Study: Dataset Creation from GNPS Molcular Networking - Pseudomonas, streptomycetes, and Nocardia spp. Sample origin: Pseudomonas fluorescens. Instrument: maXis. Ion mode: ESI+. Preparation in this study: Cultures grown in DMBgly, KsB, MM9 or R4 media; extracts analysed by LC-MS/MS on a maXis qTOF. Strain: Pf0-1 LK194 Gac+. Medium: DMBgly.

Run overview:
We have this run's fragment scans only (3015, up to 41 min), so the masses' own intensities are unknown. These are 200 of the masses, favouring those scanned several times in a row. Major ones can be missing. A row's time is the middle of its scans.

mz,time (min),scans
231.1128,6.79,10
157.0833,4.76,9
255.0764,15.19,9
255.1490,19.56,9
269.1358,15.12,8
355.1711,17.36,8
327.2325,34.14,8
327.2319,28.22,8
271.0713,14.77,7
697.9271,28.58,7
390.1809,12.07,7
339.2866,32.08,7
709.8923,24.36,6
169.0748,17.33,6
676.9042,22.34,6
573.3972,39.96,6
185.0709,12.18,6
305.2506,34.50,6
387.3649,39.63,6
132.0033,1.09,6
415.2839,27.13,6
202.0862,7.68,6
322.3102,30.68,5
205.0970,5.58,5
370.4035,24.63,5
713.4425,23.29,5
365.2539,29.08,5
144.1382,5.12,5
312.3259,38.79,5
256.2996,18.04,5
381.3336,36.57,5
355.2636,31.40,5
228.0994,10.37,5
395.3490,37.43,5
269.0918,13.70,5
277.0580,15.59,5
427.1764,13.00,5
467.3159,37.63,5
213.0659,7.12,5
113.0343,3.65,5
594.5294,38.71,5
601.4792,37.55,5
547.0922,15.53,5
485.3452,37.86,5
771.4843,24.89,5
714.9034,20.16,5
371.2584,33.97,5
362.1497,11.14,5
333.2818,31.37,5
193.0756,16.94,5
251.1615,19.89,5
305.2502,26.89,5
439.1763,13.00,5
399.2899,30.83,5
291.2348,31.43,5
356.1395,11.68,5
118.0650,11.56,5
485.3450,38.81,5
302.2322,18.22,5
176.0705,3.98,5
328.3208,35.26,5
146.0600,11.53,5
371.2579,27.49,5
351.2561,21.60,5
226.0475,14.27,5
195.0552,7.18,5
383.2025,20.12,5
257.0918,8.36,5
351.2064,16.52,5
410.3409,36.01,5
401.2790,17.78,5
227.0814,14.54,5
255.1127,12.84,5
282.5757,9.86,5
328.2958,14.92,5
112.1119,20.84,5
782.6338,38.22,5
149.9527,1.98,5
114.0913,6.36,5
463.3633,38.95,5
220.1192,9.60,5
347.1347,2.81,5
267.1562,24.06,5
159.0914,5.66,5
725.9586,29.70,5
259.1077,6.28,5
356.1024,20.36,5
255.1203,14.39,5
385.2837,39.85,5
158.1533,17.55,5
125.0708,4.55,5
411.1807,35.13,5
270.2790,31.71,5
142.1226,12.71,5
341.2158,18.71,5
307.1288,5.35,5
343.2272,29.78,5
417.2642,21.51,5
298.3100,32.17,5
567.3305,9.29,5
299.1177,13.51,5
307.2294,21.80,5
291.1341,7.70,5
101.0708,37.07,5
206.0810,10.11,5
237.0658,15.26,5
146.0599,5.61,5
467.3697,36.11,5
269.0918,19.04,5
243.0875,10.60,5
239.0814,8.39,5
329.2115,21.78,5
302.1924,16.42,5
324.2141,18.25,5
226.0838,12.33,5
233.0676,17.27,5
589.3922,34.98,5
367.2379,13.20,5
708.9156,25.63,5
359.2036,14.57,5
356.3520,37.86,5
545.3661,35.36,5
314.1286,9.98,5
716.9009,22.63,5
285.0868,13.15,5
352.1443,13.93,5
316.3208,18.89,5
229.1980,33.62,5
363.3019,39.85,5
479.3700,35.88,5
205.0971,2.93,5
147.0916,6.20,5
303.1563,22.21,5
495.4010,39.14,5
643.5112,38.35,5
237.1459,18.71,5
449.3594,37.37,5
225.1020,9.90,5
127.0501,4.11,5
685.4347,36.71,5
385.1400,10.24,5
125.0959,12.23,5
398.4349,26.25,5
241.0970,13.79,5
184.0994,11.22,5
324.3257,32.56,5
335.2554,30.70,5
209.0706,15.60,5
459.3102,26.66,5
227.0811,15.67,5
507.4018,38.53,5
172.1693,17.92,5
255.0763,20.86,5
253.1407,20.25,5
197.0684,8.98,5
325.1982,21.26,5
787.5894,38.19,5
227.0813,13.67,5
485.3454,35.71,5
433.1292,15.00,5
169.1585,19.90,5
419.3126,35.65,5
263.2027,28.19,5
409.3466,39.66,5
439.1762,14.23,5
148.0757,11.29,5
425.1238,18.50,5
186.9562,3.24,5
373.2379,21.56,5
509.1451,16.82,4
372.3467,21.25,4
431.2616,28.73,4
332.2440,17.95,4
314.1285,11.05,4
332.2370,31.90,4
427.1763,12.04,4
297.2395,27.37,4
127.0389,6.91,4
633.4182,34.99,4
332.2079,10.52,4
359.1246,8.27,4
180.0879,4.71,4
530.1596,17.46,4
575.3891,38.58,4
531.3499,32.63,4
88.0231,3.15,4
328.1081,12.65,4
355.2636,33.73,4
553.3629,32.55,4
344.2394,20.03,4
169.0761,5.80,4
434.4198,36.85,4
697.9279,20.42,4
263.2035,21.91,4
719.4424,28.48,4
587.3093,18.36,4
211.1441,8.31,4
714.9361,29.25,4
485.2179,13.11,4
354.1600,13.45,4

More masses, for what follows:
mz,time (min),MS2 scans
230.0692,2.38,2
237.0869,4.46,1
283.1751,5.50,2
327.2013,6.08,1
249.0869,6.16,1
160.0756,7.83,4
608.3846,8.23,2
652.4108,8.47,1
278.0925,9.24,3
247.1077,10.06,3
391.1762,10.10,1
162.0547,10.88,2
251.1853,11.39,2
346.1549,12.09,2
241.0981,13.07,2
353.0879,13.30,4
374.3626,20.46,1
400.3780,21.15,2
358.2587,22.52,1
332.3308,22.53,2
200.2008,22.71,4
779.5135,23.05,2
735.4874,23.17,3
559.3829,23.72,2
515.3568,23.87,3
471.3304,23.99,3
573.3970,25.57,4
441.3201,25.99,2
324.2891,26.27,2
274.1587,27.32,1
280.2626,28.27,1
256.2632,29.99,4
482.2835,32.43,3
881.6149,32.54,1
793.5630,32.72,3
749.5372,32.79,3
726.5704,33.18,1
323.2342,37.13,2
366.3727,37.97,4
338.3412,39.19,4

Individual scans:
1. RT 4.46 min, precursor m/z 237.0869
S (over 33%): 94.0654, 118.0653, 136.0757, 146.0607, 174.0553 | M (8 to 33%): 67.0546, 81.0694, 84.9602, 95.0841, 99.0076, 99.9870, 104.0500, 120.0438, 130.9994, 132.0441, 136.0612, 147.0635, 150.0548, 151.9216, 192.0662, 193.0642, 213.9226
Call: C11H12N2O4, [M+H]+: Formylkynurenine or an isomer (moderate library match). NC(CC(=O)c1ccccc1NC=O)C(=O)O. Compound class: Organic oxygen compounds / Organooxygen compounds.
Peaks: 94.0654: C6H8N+ | 99.0076: C4H3O3+ | 104.0500: C7H6N+ | 118.0653: C8H8N+ | 120.0438: C7H6NO+ | 132.0441: C8H6NO+ | 136.0757: C8H10NO+ | 146.0607: C9H8NO+ (C2H5NO3 lost) | 150.0548: C8H8NO2+ (C3H5NO2 lost) | 174.0553: C10H8NO2+ (CH5NO2 lost) | 192.0662: C10H10NO3+ (CH3NO lost)

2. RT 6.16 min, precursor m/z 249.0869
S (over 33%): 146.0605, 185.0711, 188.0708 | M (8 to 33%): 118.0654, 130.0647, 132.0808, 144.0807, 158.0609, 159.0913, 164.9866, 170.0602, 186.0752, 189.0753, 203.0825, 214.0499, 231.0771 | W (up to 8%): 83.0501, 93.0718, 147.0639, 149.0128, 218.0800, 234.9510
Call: Tentatively 2-(carboxyamino)-3-(1H-indol-3-yl)propanoic acid, O=C(O)NC(Cc1c[nH]c2ccccc12)C(=O)O (C12H12N2O4, [M+H]+). Likely class: Carboxylic acids and derivatives.
Ranked candidates for C12H12N2O4 [M+H]+: 2-(carboxyamino)-3-(1H-indol-3-yl)propanoic acid, O=C(O)NC(Cc1c[nH]c2ccccc12)C(=O)O 63% | something else 37%
Peaks: 83.0501: C5H7O+ | 118.0654: C8H8N+ | 130.0647: C9H8N+ | 132.0808: C9H10N+ | 144.0807: C10H10N+ | 146.0605: C9H8NO+ | 158.0609: C10H8NO+ (C2H5NO3 lost) | 159.0913: C10H11N2+ (C2H2O4 lost) | 170.0602: C11H8NO+ (CH5NO3 lost) | 185.0711: C11H9N2O+ (CH2O2 + H2O lost) | 188.0708: C11H10NO2+ (CH3NO2 lost) | 203.0825: C11H11N2O2+ (CH2O2 lost) | 214.0499: C12H8NO3+ (H2O + NH3 lost) | 231.0771: C12H11N2O3+ (H2O lost)

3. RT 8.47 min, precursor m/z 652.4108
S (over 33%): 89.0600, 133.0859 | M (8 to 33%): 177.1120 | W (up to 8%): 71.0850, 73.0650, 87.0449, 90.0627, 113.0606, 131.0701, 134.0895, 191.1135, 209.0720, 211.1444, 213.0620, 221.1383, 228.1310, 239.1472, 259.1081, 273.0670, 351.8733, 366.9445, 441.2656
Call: Tentatively HO-PEG14-OH, OCCOCCOCCOCCOCCOCCOCCOCCOCCOCCOCCOCCOCCOCCO (C28H58O15, [M+NH4]+).
Ranked candidates for C28H58O15 [M+NH4]+: HO-PEG14-OH, OCCOCCOCCOCCOCCOCCOCCOCCOCCOCCOCCOCCOCCOCCO 59% | something else 41%
Peaks: 73.0650: C4H9O+ | 87.0449: C4H7O2+ | 89.0600: C4H9O2+ | 131.0701: C6H11O3+ | 133.0859: C6H13O3+ | 177.1120: C8H17O4+ | 221.1383: C10H21O5+

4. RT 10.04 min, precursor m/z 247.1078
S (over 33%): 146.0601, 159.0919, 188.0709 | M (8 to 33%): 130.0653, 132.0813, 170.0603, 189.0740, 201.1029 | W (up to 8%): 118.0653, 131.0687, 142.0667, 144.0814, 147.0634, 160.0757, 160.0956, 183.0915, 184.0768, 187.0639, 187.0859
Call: N-Acetyltryptophan, C13H14N2O3, [M+H]+, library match (level 2). SMILES CC(O)=NC(Cc1c[nH]c2ccccc12)C(=O)O A positional isomer or stereoisomer could give the same spectrum.
Peaks: 118.0653: C8H8N+ from *c1c[nH]c2ccccc12 | 130.0653: C9H8N+ indolylmethyl (quinolinium) | 132.0813: C9H10N+ from *Cc1c[nH]c2ccccc12 | 144.0814: C10H10N+ | 146.0601: C9H8NO+ | 159.0919: C10H11N2+ tryptophan immonium | 160.0757: C10H10NO+ (C3H5NO2 lost) | 170.0603: C11H8NO+ (C2H7NO2 lost) | 183.0915: C12H11N2+ (CH2O2 + H2O lost) | 184.0768: C12H10NO+ (CH5NO2 lost) | 188.0709: C11H10NO2+ from *C(Cc1c[nH]c2ccccc12)C(=O)O | 201.1029: C12H13N2O+ (CH2O2 lost)

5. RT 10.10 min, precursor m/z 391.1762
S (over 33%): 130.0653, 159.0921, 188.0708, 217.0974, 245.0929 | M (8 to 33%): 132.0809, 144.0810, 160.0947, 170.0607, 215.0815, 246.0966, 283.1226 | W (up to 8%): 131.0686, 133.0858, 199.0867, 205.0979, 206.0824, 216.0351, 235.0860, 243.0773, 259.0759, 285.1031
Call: Formula C22H22N4O3, ion [M+H]+. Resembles H-trp-trp-oh (NC(Cc1c[nH]c2ccccc12)C(=O)NC(Cc1c[nH]c2ccccc12)C(=O)O) but not peak for peak; possibly an isomer. Compound class: Organic acids and derivatives > Carboxylic acids and derivatives.
Peaks: 130.0653: C9H8N+ | 132.0809: C9H10N+ | 144.0810: C10H10N+ | 159.0921: C10H11N2+ | 170.0607: C11H8NO+ | 188.0708: C11H10NO2+ | 199.0867: C12H11N2O+ | 205.0979: C11H13N2O2+ | 215.0815: C12H11N2O2+ | 217.0974: C12H13N2O2+ | 235.0860: C15H11N2O+ | 243.0773: C13H11N2O3+ | 245.0929: C13H13N2O3+ | 283.1226: C20H15N2+ | 285.1031: C19H13N2O+

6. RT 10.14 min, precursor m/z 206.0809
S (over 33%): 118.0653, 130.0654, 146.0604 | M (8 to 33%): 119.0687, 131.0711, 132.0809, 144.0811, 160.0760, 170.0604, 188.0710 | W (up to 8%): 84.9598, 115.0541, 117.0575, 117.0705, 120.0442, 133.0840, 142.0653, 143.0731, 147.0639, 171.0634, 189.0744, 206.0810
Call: C11H11NO3, seen as [M+H]+. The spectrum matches Indolelactic acid, O=C(O)C(O)Cc1c[nH]c2ccccc12 (MSI level 2).
Peaks: 115.0541: C9H7+ (C2H5NO3 lost) | 118.0653: C8H8N+ from *c1c[nH]c2ccccc12 | 130.0654: C9H8N+ indolylmethyl (quinolinium) | 132.0809: C9H10N+ from *Cc1c[nH]c2ccccc12 | 142.0653: C10H8N+ (CH2O2 + H2O lost) | 144.0811: C10H10N+ (CH2O3 lost) | 146.0604: C9H8NO+ (C2H4O2 lost) | 160.0760: C10H10NO+ (CH2O2 lost) | 170.0604: C11H8NO+ (2 H2O lost) | 188.0710: C11H10NO2+ (H2O lost) | 206.0810: precursor

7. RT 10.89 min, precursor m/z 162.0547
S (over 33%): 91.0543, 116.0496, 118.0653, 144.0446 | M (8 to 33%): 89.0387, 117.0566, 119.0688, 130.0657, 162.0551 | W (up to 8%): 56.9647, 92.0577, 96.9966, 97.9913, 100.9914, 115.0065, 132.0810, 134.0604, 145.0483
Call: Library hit: Indole-3-carboxylic acid; C9H7NO2; [M+H]+; O=C(O)c1c[nH]c2ccccc12. Belongs to Organoheterocyclic compounds / Indoles and derivatives.
Peaks: 89.0387: C7H5+ (C2H3NO2 lost) | 91.0543: C7H7+ (C2HNO2 lost) | 116.0496: C8H6N+ (CH2O2 lost) | 117.0566: C8H7N+• | 118.0653: C8H8N+ (CO2 lost) | 144.0446: C9H6NO+ (H2O lost) | 162.0551: precursor

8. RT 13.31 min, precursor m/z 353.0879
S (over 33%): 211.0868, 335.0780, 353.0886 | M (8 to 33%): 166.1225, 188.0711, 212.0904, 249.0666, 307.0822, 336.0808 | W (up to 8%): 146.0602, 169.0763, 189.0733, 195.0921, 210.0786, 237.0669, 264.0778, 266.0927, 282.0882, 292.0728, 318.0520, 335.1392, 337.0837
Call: Tentatively O=C1NC(=O)C2(OC3c4ccccc4C=NN3C3=C2C(=O)CC3)C(=O)N1 or a related isomer (C17H12N4O5, [M+H]+).
Ranked candidates for C17H12N4O5 [M+H]+: O=C1NC(=O)C2(OC3c4ccccc4C=NN3C3=C2C(=O)CC3)C(=O)N1 36% | something else 64%
Peaks: 188.0711: C11H10NO2+ | 211.0868: C13H11N2O+ | 237.0669: C14H9N2O2+ | 249.0666: C15H9N2O2+ | 266.0927: C15H12N3O2+ (C2HNO3 lost) | 307.0822: C16H11N4O3+ (CH2O2 lost) | 335.0780: C17H11N4O4+ (H2O lost) | 353.0886: precursor

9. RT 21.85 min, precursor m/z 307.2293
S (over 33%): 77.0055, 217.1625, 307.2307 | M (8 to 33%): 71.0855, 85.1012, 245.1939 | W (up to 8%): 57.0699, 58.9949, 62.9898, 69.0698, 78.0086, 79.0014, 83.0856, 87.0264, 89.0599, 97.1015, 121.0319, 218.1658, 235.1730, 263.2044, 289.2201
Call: Tentatively 2-(2-dodecylsulfinylethoxy)ethanol, CCCCCCCCCCCCS(=O)CCOCCO or a related isomer (C16H34O3S, [M+H]+).
Ranked candidates for C16H34O3S [M+H]+: 2-(2-dodecylsulfinylethoxy)ethanol, CCCCCCCCCCCCS(=O)CCOCCO 46% | something else 54%
Peaks: 57.0699: C4H9+ | 62.9898: CH3OS+ | 69.0698: C5H9+ | 71.0855: C5H11+ | 77.0055: C2H5OS+ | 83.0856: C6H11+ | 85.1012: C6H13+ | 97.1015: C7H13+ | 217.1625: C12H25OS+ (C4H10O2 lost) | 235.1730: C12H27O2S+ (C4H8O lost) | 245.1939: C14H29OS+ (C2H6O2 lost) | 263.2044: C14H31O2S+ (C2H4O lost) | 289.2201: C16H33O2S+ (H2O lost) | 307.2307: precursor

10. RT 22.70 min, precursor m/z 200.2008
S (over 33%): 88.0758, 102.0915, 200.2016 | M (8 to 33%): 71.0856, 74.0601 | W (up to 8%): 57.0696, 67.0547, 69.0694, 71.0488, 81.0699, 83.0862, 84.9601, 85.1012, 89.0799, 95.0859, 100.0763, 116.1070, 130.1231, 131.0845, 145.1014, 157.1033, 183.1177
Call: Likely Dodecanamide, CCCCCCCCCCCC(N)=O or a close isomer (C12H25NO, [M+H]+). Likely class: Fatty Acyls.
Peaks: 57.0696: C4H9+ | 67.0547: C5H7+ | 69.0694: C5H9+ | 71.0488: C4H7O+ | 71.0856: C5H11+ | 74.0601: C3H8NO+ | 81.0699: C6H9+ | 83.0862: C6H11+ | 85.1012: C6H13+ | 88.0758: C4H10NO+ | 95.0859: C7H11+ | 100.0763: C5H10NO+ | 102.0915: C5H12NO+ (C7H14 lost) | 116.1070: C6H14NO+ (C6H12 lost) | 130.1231: C7H16NO+ (C5H10 lost) | 200.2016: precursor

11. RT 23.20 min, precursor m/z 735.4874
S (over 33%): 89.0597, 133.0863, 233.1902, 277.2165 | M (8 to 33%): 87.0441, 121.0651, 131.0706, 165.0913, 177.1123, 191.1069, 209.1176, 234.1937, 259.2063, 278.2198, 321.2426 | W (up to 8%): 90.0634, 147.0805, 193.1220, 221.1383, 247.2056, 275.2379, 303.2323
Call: Tentatively CCCCCCCCc1ccc(OCCOCCOCCOCCOCCOCCOCCOCCOCCOCCOCCOCCO)cc1 or a related isomer (C38H70O13, [M+H]+).
Peaks: 87.0441: C4H7O2+ | 89.0597: C4H9O2+ | 121.0651: C8H9O+ | 131.0706: C6H11O3+ | 133.0863: C6H13O3+ | 147.0805: C10H11O+ | 165.0913: C10H13O2+ | 177.1123: C8H17O4+ | 191.1069: C12H15O2+ | 193.1220: C12H17O2+ | 209.1176: C12H17O3+ | 221.1383: C10H21O5+ | 233.1902: C16H25O+ | 247.2056: C17H27O+ | 259.2063: C18H27O+ | 275.2379: C19H31O+ | 277.2165: C18H29O2+ | 303.2323: C20H31O2+ | 321.2426: C20H33O3+

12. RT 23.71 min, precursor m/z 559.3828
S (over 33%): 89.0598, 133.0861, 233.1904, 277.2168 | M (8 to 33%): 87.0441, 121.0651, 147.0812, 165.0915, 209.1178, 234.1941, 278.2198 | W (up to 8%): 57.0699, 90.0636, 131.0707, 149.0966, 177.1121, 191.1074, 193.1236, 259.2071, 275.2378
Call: Tentatively Anapoe-X-114, CC(C)(C)CC(C)(C)c1ccc(OCCOCCOCCOCCOCCOCCOCCOCCO)cc1 (C30H54O9, [M+H]+). Likely class: Benzene and substituted derivatives.
Ranked candidates for C30H54O9 [M+H]+: Anapoe-X-114, CC(C)(C)CC(C)(C)c1ccc(OCCOCCOCCOCCOCCOCCOCCOCCO)cc1 68% | something else 32%
Peaks: 57.0699: C4H9+ | 87.0441: C4H7O2+ | 89.0598: C4H9O2+ | 121.0651: C8H9O+ | 133.0861: C6H13O3+ | 147.0812: C10H11O+ | 165.0915: C10H13O2+ | 177.1121: C8H17O4+ | 209.1178: C12H17O3+ | 233.1904: C16H25O+ | 277.2168: C18H29O2+

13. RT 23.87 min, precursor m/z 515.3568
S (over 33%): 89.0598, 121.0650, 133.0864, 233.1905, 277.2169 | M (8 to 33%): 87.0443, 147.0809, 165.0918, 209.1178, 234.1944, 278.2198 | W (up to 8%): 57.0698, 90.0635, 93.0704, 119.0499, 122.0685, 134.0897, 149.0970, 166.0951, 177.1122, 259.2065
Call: Likely CC(C)(C)CC(C)(C)c1ccc(OCCOCCOCCOCCOCCOCCOCCO)cc1 (C28H50O8, [M+H]+). Likely class: Benzene and substituted derivatives.
Ranked candidates for C28H50O8 [M+H]+: CC(C)(C)CC(C)(C)c1ccc(OCCOCCOCCOCCOCCOCCOCCO)cc1 70% | something else 30%
Peaks: 57.0698: C4H9+ from *C(C)(C)C | 87.0443: C4H7O2+ | 121.0650: C8H9O+ | 147.0809: C10H11O+ | 149.0970: C10H13O+ | 165.0918: C10H13O2+ | 209.1178: C12H17O3+ | 233.1905: C16H25O+ from *CCOc1ccc(C(C)(C)CC(C)(C)C)cc1 | 277.2169: C18H29O2+ from *CCOCCOc1ccc(C(C)(C)CC(C)(C)C)cc1

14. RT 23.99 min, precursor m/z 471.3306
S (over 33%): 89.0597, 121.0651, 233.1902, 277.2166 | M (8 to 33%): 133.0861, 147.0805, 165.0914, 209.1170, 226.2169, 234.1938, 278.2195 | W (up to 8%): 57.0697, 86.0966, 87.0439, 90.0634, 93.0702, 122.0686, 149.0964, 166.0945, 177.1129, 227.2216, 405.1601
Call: Tentatively CC(C)(C)CC(C)(C)c1ccc(OCCOCCOCCOCCOCCOCCO)cc1 (C26H46O7, [M+H]+).
Ranked candidates for C26H46O7 [M+H]+: CC(C)(C)CC(C)(C)c1ccc(OCCOCCOCCOCCOCCOCCO)cc1 56% | CCCCCCCCc1ccc(OCCOCCOCCOCCOCCOCCO)cc1 9% | something else 35%
Peaks: 87.0439: C4H7O2+ | 93.0702: C7H9+ | 121.0651: C8H9O+ | 147.0805: C10H11O+ | 149.0964: C10H13O+ | 165.0914: C10H13O2+ | 209.1170: C12H17O3+ | 233.1902: C16H25O+ | 277.2166: C18H29O2+

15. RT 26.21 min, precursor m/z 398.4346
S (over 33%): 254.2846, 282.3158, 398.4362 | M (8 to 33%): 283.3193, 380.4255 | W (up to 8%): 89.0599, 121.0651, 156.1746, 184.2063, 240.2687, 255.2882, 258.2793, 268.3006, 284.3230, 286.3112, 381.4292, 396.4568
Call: Tentatively decyl-hydroxy-dioctylazanium, CCCCCCCCCC[N+](O)(CCCCCCCC)CCCCCCCC or a related isomer (C26H56NO, [M]+). Likely class: Organonitrogen compounds.
Peaks: 184.2063: C12H26N+ | 254.2846: C17H36N+ | 282.3158: C19H40N+ | 286.3112: C18H40NO+ | 380.4255: C26H54N+ (H2O lost) | 398.4362: precursor

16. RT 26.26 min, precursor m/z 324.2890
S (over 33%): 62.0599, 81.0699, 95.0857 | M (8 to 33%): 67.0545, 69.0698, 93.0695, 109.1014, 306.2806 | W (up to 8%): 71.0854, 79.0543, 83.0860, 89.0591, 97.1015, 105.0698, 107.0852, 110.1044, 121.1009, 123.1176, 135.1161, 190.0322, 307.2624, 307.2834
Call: Fragments are those of a N-acylethanolamine. Mass fits NAE 18:2, C20H37NO2, as [M+H]+.
Peaks: 62.0599: C2H8NO+ | 67.0545: C5H7+ | 69.0698: C5H9+ | 71.0854: C5H11+ | 79.0543: C6H7+ | 81.0699: C6H9+ | 83.0860: C6H11+ | 93.0695: C7H9+ | 95.0857: C7H11+ | 97.1015: C7H13+ | 105.0698: C8H9+ | 107.0852: C8H11+ | 109.1014: C8H13+ | 121.1009: C9H13+ | 123.1176: C9H15+ | 306.2806: C20H36NO+ (H2O lost) | 307.2624: C20H35O2+ (NH3 lost)

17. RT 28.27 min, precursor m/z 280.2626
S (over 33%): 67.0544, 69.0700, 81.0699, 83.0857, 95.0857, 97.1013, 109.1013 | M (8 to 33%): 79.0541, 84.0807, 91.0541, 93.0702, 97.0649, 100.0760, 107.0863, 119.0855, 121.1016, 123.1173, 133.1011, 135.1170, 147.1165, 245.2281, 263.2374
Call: A weak lead: FA 18:2 amide, C18H33NO, [M+H]+.
Peaks: 67.0544: C5H7+ | 69.0700: C5H9+ | 79.0541: C6H7+ | 81.0699: C6H9+ | 83.0857: C6H11+ | 84.0807: C5H10N+ | 91.0541: C7H7+ | 93.0702: C7H9+ | 95.0857: C7H11+ | 97.0649: C6H9O+ | 97.1013: C7H13+ | 100.0760: C5H10NO+ | 107.0863: C8H11+ | 109.1013: C8H13+ | 119.0855: C9H11+ | 121.1016: C9H13+ | 123.1173: C9H15+ | 133.1011: C10H13+ | 135.1170: C10H15+ | 147.1165: C11H15+ | 263.2374: C18H31O+ (NH3 lost)

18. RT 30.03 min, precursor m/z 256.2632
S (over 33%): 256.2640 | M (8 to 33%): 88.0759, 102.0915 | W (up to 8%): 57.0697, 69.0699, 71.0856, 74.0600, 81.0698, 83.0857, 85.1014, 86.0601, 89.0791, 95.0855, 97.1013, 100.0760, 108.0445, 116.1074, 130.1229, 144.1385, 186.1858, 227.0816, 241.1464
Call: [M+H]+, C16H33NO, CCCCCCCCCCCCCCCC(N)=O, Palmitamide [level 2] Branching and double-bond position are not determined by this spectrum.
Peaks: 57.0697: C4H9+ | 69.0699: C5H9+ | 71.0856: C5H11+ | 74.0600: C3H8NO+ | 81.0698: C6H9+ | 83.0857: C6H11+ | 85.1014: C6H13+ | 86.0601: C4H8NO+ | 88.0759: C4H10NO+ | 97.1013: C7H13+ | 100.0760: C5H10NO+ | 102.0915: C5H12NO+ | 116.1074: C6H14NO+ | 130.1229: C7H16NO+ | 144.1385: C8H18NO+ | 186.1858: C11H24NO+ (C5H10 lost) | 256.2640: precursor

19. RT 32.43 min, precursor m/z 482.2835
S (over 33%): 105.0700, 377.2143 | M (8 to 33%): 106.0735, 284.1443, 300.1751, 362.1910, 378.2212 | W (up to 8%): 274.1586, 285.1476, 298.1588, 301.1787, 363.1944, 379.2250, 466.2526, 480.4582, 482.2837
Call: Tentatively N,4-bis(1-phenylethyl)-N-[4-(1-phenylethyl)phenyl]aniline, CC(c1ccccc1)c1ccc(N(c2ccc(C(C)c3ccccc3)cc2)C(C)c2ccccc2)cc1 or a related isomer (C36H35N, [M+H]+).
Ranked candidates for C36H35N [M+H]+: N,4-bis(1-phenylethyl)-N-[4-(1-phenylethyl)phenyl]aniline, CC(c1ccccc1)c1ccc(N(c2ccc(C(C)c3ccccc3)cc2)C(C)c2ccccc2)cc1 34% | something else 66%
Peaks: 105.0700: C8H9+ | 284.1443: C21H18N+ | 298.1588: C22H20N+ | 300.1751: C22H22N+ | 362.1910: C27H24N+ | 377.2143: C28H27N+• | 378.2212: C28H28N+ | 482.2837: precursor

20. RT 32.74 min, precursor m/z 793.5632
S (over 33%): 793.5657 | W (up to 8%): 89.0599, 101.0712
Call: Tentatively CCCCCCCCCCCCCCCCOCCOCCOCCOCCOCCOCCOCCOCCOCCOCCOCCOCCO or a related isomer (C40H82O13, [M+Na]+). Likely class: Organooxygen compounds. This ion alone may not settle the call.
Peaks: 89.0599: C4H9O2+ | 793.5657: precursor

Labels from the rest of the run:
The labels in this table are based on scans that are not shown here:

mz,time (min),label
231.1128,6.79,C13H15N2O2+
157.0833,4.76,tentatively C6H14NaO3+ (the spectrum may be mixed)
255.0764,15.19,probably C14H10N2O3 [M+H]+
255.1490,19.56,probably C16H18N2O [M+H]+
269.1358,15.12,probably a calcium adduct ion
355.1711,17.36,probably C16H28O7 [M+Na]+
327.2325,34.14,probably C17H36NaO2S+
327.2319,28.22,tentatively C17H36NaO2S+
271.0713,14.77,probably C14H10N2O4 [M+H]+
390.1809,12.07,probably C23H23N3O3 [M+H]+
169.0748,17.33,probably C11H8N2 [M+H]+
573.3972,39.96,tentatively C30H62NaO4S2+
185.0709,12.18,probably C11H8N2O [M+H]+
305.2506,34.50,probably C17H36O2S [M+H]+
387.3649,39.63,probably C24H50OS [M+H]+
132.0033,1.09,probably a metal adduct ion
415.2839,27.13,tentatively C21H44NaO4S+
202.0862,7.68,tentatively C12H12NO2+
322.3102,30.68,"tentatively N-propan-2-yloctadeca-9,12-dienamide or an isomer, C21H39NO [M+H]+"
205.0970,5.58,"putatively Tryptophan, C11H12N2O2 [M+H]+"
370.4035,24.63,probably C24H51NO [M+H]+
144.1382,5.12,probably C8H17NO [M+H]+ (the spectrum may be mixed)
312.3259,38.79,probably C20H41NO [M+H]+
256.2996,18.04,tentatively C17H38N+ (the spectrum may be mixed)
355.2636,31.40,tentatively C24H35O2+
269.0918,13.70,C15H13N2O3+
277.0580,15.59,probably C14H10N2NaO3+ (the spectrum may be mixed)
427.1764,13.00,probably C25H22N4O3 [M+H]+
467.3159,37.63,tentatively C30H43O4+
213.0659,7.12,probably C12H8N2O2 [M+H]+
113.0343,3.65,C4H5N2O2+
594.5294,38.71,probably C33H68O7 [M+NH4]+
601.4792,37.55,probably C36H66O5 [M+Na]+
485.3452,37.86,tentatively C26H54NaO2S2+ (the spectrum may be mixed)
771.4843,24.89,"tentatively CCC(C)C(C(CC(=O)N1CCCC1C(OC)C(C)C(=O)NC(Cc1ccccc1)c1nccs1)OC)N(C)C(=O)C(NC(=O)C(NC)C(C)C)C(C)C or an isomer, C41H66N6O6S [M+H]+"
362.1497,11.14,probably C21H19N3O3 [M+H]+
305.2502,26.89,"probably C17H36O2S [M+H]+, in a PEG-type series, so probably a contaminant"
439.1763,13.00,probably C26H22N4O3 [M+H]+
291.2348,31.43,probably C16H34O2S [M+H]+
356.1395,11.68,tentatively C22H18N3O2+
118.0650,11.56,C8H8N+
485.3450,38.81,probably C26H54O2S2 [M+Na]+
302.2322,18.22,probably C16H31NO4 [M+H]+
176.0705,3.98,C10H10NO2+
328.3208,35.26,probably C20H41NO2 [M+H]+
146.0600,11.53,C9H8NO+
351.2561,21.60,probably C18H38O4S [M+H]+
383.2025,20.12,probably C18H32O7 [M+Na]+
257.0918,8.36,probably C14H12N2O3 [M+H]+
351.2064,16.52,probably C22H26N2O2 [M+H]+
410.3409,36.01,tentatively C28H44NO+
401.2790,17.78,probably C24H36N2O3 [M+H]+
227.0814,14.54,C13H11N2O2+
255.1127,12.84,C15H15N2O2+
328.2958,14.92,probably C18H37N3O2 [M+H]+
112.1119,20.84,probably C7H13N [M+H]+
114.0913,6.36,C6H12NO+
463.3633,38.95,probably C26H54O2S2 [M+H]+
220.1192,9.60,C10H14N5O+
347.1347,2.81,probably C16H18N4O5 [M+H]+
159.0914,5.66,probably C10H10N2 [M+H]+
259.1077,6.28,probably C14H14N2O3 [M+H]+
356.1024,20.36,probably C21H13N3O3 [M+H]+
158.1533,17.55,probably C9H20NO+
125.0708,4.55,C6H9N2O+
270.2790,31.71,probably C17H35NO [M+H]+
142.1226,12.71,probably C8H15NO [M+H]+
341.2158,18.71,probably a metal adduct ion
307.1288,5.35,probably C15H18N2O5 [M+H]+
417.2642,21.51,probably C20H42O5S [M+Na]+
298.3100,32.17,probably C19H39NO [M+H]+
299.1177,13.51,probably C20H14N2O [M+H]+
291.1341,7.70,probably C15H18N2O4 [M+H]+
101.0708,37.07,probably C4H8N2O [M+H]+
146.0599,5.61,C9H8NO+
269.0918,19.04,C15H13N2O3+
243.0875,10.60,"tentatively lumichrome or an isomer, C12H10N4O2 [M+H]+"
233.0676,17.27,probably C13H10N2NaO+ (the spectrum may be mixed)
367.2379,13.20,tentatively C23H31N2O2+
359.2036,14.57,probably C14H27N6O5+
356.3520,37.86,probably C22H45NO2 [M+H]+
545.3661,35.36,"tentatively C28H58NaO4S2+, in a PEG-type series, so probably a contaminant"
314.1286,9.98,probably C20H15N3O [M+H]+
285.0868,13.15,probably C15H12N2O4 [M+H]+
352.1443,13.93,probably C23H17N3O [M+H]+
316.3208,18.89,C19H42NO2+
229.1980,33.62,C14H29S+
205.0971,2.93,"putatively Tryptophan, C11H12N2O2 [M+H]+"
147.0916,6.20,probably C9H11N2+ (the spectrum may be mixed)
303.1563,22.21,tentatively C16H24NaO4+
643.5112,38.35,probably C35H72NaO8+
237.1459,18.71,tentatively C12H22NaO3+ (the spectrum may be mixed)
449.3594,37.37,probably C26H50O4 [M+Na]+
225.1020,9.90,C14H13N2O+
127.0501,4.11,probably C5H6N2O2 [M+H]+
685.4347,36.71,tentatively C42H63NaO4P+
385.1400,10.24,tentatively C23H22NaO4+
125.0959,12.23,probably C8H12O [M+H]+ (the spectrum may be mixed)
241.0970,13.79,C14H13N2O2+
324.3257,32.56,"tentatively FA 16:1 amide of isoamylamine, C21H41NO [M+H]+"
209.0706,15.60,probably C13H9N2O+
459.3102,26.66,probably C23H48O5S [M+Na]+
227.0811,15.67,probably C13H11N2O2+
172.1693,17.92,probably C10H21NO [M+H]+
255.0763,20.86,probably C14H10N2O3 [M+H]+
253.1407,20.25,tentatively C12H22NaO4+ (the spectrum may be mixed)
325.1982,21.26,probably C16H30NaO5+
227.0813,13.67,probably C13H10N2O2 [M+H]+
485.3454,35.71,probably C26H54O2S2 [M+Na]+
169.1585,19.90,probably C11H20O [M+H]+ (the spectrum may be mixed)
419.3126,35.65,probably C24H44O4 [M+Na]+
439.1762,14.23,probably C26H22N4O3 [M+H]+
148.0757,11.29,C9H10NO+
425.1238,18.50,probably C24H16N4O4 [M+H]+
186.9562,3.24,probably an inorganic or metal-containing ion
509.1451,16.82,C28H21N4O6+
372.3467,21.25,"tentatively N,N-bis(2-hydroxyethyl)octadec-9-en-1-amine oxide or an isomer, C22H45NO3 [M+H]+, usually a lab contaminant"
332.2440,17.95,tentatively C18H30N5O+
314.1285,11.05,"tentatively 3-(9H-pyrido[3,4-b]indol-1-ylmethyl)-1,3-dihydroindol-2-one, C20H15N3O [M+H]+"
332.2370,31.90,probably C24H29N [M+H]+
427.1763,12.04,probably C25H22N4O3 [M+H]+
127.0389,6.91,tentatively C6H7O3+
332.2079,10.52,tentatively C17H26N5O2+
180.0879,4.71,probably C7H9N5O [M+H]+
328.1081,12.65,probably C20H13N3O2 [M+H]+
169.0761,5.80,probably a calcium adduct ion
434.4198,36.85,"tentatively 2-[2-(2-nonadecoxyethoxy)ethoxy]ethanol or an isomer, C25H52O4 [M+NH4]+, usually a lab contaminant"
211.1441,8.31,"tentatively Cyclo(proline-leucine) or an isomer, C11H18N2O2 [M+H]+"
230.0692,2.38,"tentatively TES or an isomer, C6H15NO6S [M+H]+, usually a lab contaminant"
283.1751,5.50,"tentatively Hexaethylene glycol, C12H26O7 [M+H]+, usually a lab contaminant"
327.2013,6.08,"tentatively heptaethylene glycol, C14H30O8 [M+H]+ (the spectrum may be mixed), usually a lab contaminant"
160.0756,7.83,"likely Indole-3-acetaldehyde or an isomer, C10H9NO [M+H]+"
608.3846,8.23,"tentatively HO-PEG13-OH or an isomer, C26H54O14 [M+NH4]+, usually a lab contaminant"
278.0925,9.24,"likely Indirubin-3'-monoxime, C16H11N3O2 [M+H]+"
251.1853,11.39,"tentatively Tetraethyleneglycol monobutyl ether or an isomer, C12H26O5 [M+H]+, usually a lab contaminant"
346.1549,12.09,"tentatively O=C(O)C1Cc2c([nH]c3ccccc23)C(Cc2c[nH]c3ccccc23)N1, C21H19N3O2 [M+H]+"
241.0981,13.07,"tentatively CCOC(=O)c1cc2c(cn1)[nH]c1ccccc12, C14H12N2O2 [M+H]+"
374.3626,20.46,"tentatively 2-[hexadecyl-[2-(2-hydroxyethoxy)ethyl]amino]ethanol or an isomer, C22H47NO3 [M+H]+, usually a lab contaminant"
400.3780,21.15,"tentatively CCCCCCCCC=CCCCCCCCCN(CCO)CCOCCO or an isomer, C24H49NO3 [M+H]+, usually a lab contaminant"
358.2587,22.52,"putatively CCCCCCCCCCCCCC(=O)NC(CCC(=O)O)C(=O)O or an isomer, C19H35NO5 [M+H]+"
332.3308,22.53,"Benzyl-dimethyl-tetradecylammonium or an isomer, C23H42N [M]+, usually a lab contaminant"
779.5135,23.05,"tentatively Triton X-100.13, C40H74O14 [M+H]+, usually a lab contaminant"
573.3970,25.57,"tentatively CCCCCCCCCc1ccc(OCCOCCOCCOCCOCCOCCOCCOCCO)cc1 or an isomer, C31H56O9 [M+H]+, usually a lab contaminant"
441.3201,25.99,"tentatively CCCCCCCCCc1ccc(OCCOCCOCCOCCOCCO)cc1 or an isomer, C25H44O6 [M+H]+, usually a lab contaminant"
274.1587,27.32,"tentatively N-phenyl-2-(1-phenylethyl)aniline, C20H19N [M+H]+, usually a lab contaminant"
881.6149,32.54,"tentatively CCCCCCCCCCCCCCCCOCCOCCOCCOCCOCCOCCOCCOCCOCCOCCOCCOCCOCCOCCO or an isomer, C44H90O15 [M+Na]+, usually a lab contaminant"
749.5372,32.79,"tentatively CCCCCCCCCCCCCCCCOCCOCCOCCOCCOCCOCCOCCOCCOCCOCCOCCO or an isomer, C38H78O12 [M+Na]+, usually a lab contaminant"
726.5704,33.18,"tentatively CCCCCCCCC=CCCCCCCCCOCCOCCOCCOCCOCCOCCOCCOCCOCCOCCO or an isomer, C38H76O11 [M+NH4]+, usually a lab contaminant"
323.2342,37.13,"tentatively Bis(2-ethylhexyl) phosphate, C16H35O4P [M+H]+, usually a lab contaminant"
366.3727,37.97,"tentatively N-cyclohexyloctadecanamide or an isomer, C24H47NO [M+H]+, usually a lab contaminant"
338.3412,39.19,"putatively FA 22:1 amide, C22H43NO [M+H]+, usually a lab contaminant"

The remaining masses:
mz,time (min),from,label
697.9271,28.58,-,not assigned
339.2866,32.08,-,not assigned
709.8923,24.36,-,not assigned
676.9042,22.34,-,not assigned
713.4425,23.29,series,"probably a PEG-type polymer or detergent, one of a series 44.026 Da apart in neutral mass"
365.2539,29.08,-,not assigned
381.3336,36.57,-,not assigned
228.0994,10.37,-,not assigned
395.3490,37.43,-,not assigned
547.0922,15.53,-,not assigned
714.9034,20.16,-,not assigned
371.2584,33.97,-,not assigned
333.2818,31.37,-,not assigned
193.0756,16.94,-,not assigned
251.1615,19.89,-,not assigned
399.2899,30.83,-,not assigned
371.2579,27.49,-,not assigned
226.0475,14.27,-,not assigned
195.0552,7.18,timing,probably [M+H-H2O]+ of the molecule that gives 213.0659 (C12H8N2O2)
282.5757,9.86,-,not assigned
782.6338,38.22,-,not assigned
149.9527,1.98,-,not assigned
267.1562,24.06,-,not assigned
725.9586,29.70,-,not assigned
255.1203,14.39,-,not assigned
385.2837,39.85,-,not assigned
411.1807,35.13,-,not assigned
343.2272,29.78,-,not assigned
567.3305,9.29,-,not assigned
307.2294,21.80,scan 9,"tentatively 2-(2-dodecylsulfinylethoxy)ethanol or an isomer, C16H34O3S [M+H]+"
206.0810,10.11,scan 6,"putatively Indolelactic acid, C11H11NO3 [M+H]+"
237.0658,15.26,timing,probably [M+H-H2O]+ of the molecule that gives 255.0764 (C14H10N2O3)
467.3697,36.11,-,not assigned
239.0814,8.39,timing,probably [M+H-H2O]+ of the molecule that gives 257.0918 (C14H12N2O3)
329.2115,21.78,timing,probably [M+Na]+ of the molecule that gives 307.2294 (tentatively 2-(2-dodecylsulfinylethoxy)ethanol or an isomer)
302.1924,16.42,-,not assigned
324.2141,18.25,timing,probably [M+Na]+ of the molecule that gives 302.2322 (C16H31NO4)
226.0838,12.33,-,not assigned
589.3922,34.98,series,"probably a PEG-type polymer or detergent, one of a series 44.026 Da apart in neutral mass"
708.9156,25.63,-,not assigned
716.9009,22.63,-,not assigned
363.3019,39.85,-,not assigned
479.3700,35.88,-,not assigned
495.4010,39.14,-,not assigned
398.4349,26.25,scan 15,"tentatively decyl-hydroxy-dioctylazanium or an isomer, C26H56NO [M]+"
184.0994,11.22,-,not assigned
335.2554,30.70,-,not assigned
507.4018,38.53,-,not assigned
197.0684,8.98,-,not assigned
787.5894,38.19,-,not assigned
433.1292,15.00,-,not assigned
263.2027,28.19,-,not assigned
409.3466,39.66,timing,probably [M+Na]+ of the molecule that gives 387.3649 (C24H50OS)
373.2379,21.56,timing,probably [M+Na]+ of the molecule that gives 351.2561 (C18H38O4S)
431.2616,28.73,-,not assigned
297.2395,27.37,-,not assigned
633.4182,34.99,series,"probably a PEG-type polymer or detergent, one of a series 44.026 Da apart in neutral mass"
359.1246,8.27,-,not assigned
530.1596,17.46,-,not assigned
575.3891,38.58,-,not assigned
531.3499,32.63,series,"probably a PEG-type polymer or detergent, one of a series 44.026 Da apart in neutral mass"
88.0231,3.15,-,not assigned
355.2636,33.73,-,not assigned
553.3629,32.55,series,"probably a PEG-type polymer or detergent, one of a series 44.026 Da apart in neutral mass"
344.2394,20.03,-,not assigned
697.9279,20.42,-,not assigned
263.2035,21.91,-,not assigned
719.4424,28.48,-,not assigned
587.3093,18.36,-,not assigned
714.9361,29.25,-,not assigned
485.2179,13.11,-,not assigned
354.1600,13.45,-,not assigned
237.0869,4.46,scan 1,"tentatively Formylkynurenine or an isomer, C11H12N2O4 [M+H]+"
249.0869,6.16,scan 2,"tentatively 2-(carboxyamino)-3-(1H-indol-3-yl)propanoic acid, C12H12N2O4 [M+H]+"
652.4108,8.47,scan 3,"tentatively HO-PEG14-OH, C28H58O15 [M+NH4]+, usually a lab contaminant"
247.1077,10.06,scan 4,"putatively N-Acetyltryptophan, C13H14N2O3 [M+H]+"
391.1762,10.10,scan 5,"tentatively H-trp-trp-oh or an isomer, C22H22N4O3 [M+H]+"
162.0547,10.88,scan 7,"putatively Indole-3-carboxylic acid, C9H7NO2 [M+H]+"
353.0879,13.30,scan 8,"tentatively O=C1NC(=O)C2(OC3c4ccccc4C=NN3C3=C2C(=O)CC3)C(=O)N1 or an isomer, C17H12N4O5 [M+H]+"
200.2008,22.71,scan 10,"likely Dodecanamide or an isomer, C12H25NO [M+H]+, usually a lab contaminant"
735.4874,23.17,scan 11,"tentatively CCCCCCCCc1ccc(OCCOCCOCCOCCOCCOCCOCCOCCOCCOCCOCCOCCO)cc1 or an isomer, C38H70O13 [M+H]+, usually a lab contaminant"
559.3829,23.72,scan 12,"tentatively Anapoe-X-114, C30H54O9 [M+H]+, usually a lab contaminant"
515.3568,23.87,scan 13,"likely CC(C)(C)CC(C)(C)c1ccc(OCCOCCOCCOCCOCCOCCOCCO)cc1, C28H50O8 [M+H]+, usually a lab contaminant"
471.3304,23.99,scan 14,"tentatively CC(C)(C)CC(C)(C)c1ccc(OCCOCCOCCOCCOCCOCCO)cc1, C26H46O7 [M+H]+, usually a lab contaminant"
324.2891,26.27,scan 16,"NAE 18:2, C20H37NO2 [M+H]+"
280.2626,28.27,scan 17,"tentatively FA 18:2 amide, C18H33NO [M+H]+"
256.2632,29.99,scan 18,"putatively Palmitamide or an isomer, C16H33NO [M+H]+, usually a lab contaminant"
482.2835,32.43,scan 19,"tentatively N,4-bis(1-phenylethyl)-N-[4-(1-phenylethyl)phenyl]aniline or an isomer, C36H35N [M+H]+, usually a lab contaminant"
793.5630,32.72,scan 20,"tentatively CCCCCCCCCCCCCCCCOCCOCCOCCOCCOCCOCCOCCOCCOCCOCCOCCOCCO or an isomer, C40H82O13 [M+Na]+, usually a lab contaminant"

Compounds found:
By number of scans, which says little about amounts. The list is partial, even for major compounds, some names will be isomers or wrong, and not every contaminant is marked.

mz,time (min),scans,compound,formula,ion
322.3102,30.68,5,"tentatively N-propan-2-yloctadeca-9,12-dienamide or an isomer",C21H39NO,[M+H]+
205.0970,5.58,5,putatively Tryptophan,C11H12N2O2,[M+H]+
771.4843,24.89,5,tentatively CCC(C)C(C(CC(=O)N1CCCC1C(OC)C(C)C(=O)NC(Cc1ccccc1)c1nccs1)OC)N(C)C(=O)C(NC(=O)C(NC)C(C)C)C(C)C or an isomer,C41H66N6O6S,[M+H]+
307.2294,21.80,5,tentatively 2-(2-dodecylsulfinylethoxy)ethanol or an isomer,C16H34O3S,[M+H]+
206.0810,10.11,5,putatively Indolelactic acid,C11H11NO3,[M+H]+
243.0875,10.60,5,tentatively lumichrome or an isomer,C12H10N4O2,[M+H]+
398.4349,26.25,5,tentatively decyl-hydroxy-dioctylazanium or an isomer,C26H56NO,[M]+
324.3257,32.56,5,tentatively FA 16:1 amide of isoamylamine,C21H41NO,[M+H]+
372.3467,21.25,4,"tentatively N,N-bis(2-hydroxyethyl)octadec-9-en-1-amine oxide or an isomer, usually a lab contaminant",C22H45NO3,[M+H]+
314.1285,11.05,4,"tentatively 3-(9H-pyrido[3,4-b]indol-1-ylmethyl)-1,3-dihydroindol-2-one",C20H15N3O,[M+H]+
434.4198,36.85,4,"tentatively 2-[2-(2-nonadecoxyethoxy)ethoxy]ethanol or an isomer, usually a lab contaminant",C25H52O4,[M+NH4]+
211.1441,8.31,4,tentatively Cyclo(proline-leucine) or an isomer,C11H18N2O2,[M+H]+
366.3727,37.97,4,"tentatively N-cyclohexyloctadecanamide or an isomer, usually a lab contaminant",C24H47NO,[M+H]+
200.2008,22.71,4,"likely Dodecanamide or an isomer, usually a lab contaminant",C12H25NO,[M+H]+
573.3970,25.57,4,"tentatively CCCCCCCCCc1ccc(OCCOCCOCCOCCOCCOCCOCCOCCO)cc1 or an isomer, usually a lab contaminant",C31H56O9,[M+H]+
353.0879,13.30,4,tentatively O=C1NC(=O)C2(OC3c4ccccc4C=NN3C3=C2C(=O)CC3)C(=O)N1 or an isomer,C17H12N4O5,[M+H]+
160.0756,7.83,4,likely Indole-3-acetaldehyde or an isomer,C10H9NO,[M+H]+
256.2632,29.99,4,"putatively Palmitamide or an isomer, usually a lab contaminant",C16H33NO,[M+H]+
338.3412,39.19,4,"putatively FA 22:1 amide, usually a lab contaminant",C22H43NO,[M+H]+
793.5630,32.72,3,"tentatively CCCCCCCCCCCCCCCCOCCOCCOCCOCCOCCOCCOCCOCCOCCOCCOCCOCCO or an isomer, usually a lab contaminant",C40H82O13,[M+Na]+
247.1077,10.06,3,putatively N-Acetyltryptophan,C13H14N2O3,[M+H]+
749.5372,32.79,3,"tentatively CCCCCCCCCCCCCCCCOCCOCCOCCOCCOCCOCCOCCOCCOCCOCCOCCO or an isomer, usually a lab contaminant",C38H78O12,[M+Na]+
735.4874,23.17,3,"tentatively CCCCCCCCc1ccc(OCCOCCOCCOCCOCCOCCOCCOCCOCCOCCOCCOCCO)cc1 or an isomer, usually a lab contaminant",C38H70O13,[M+H]+
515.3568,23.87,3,"likely CC(C)(C)CC(C)(C)c1ccc(OCCOCCOCCOCCOCCOCCOCCO)cc1, usually a lab contaminant",C28H50O8,[M+H]+
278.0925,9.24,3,likely Indirubin-3'-monoxime,C16H11N3O2,[M+H]+
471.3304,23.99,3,"tentatively CC(C)(C)CC(C)(C)c1ccc(OCCOCCOCCOCCOCCOCCO)cc1, usually a lab contaminant",C26H46O7,[M+H]+
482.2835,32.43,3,"tentatively N,4-bis(1-phenylethyl)-N-[4-(1-phenylethyl)phenyl]aniline or an isomer, usually a lab contaminant",C36H35N,[M+H]+
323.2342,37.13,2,"tentatively Bis(2-ethylhexyl) phosphate, usually a lab contaminant",C16H35O4P,[M+H]+
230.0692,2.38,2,"tentatively TES or an isomer, usually a lab contaminant",C6H15NO6S,[M+H]+
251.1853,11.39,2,"tentatively Tetraethyleneglycol monobutyl ether or an isomer, usually a lab contaminant",C12H26O5,[M+H]+
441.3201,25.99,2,"tentatively CCCCCCCCCc1ccc(OCCOCCOCCOCCOCCO)cc1 or an isomer, usually a lab contaminant",C25H44O6,[M+H]+
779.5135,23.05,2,"tentatively Triton X-100.13, usually a lab contaminant",C40H74O14,[M+H]+
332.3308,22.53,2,"Benzyl-dimethyl-tetradecylammonium or an isomer, usually a lab contaminant",C23H42N,[M]+
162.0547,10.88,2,putatively Indole-3-carboxylic acid,C9H7NO2,[M+H]+
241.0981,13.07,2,tentatively CCOC(=O)c1cc2c(cn1)[nH]c1ccccc12,C14H12N2O2,[M+H]+
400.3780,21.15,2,"tentatively CCCCCCCCC=CCCCCCCCCN(CCO)CCOCCO or an isomer, usually a lab contaminant",C24H49NO3,[M+H]+
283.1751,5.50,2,"tentatively Hexaethylene glycol, usually a lab contaminant",C12H26O7,[M+H]+
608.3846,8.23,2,"tentatively HO-PEG13-OH or an isomer, usually a lab contaminant",C26H54O14,[M+NH4]+
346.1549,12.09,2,tentatively O=C(O)C1Cc2c([nH]c3ccccc23)C(Cc2c[nH]c3ccccc23)N1,C21H19N3O2,[M+H]+
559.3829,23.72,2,"tentatively Anapoe-X-114, usually a lab contaminant",C30H54O9,[M+H]+
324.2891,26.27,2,NAE 18:2,C20H37NO2,[M+H]+
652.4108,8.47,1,"tentatively HO-PEG14-OH, usually a lab contaminant",C28H58O15,[M+NH4]+
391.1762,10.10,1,tentatively H-trp-trp-oh or an isomer,C22H22N4O3,[M+H]+
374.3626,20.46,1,"tentatively 2-[hexadecyl-[2-(2-hydroxyethoxy)ethyl]amino]ethanol or an isomer, usually a lab contaminant",C22H47NO3,[M+H]+
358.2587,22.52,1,putatively CCCCCCCCCCCCCC(=O)NC(CCC(=O)O)C(=O)O or an isomer,C19H35NO5,[M+H]+
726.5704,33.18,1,"tentatively CCCCCCCCC=CCCCCCCCCOCCOCCOCCOCCOCCOCCOCCOCCOCCOCCO or an isomer, usually a lab contaminant",C38H76O11,[M+NH4]+
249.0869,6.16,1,tentatively 2-(carboxyamino)-3-(1H-indol-3-yl)propanoic acid,C12H12N2O4,[M+H]+
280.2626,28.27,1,tentatively FA 18:2 amide,C18H33NO,[M+H]+
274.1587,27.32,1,"tentatively N-phenyl-2-(1-phenylethyl)aniline, usually a lab contaminant",C20H19N,[M+H]+
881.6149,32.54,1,"tentatively CCCCCCCCCCCCCCCCOCCOCCOCCOCCOCCOCCOCCOCCOCCOCCOCCOCCOCCOCCO or an isomer, usually a lab contaminant",C44H90O15,[M+Na]+
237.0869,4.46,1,tentatively Formylkynurenine or an isomer,C11H12N2O4,[M+H]+
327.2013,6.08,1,"tentatively heptaethylene glycol (the spectrum may be mixed), usually a lab contaminant",C14H30O8,[M+H]+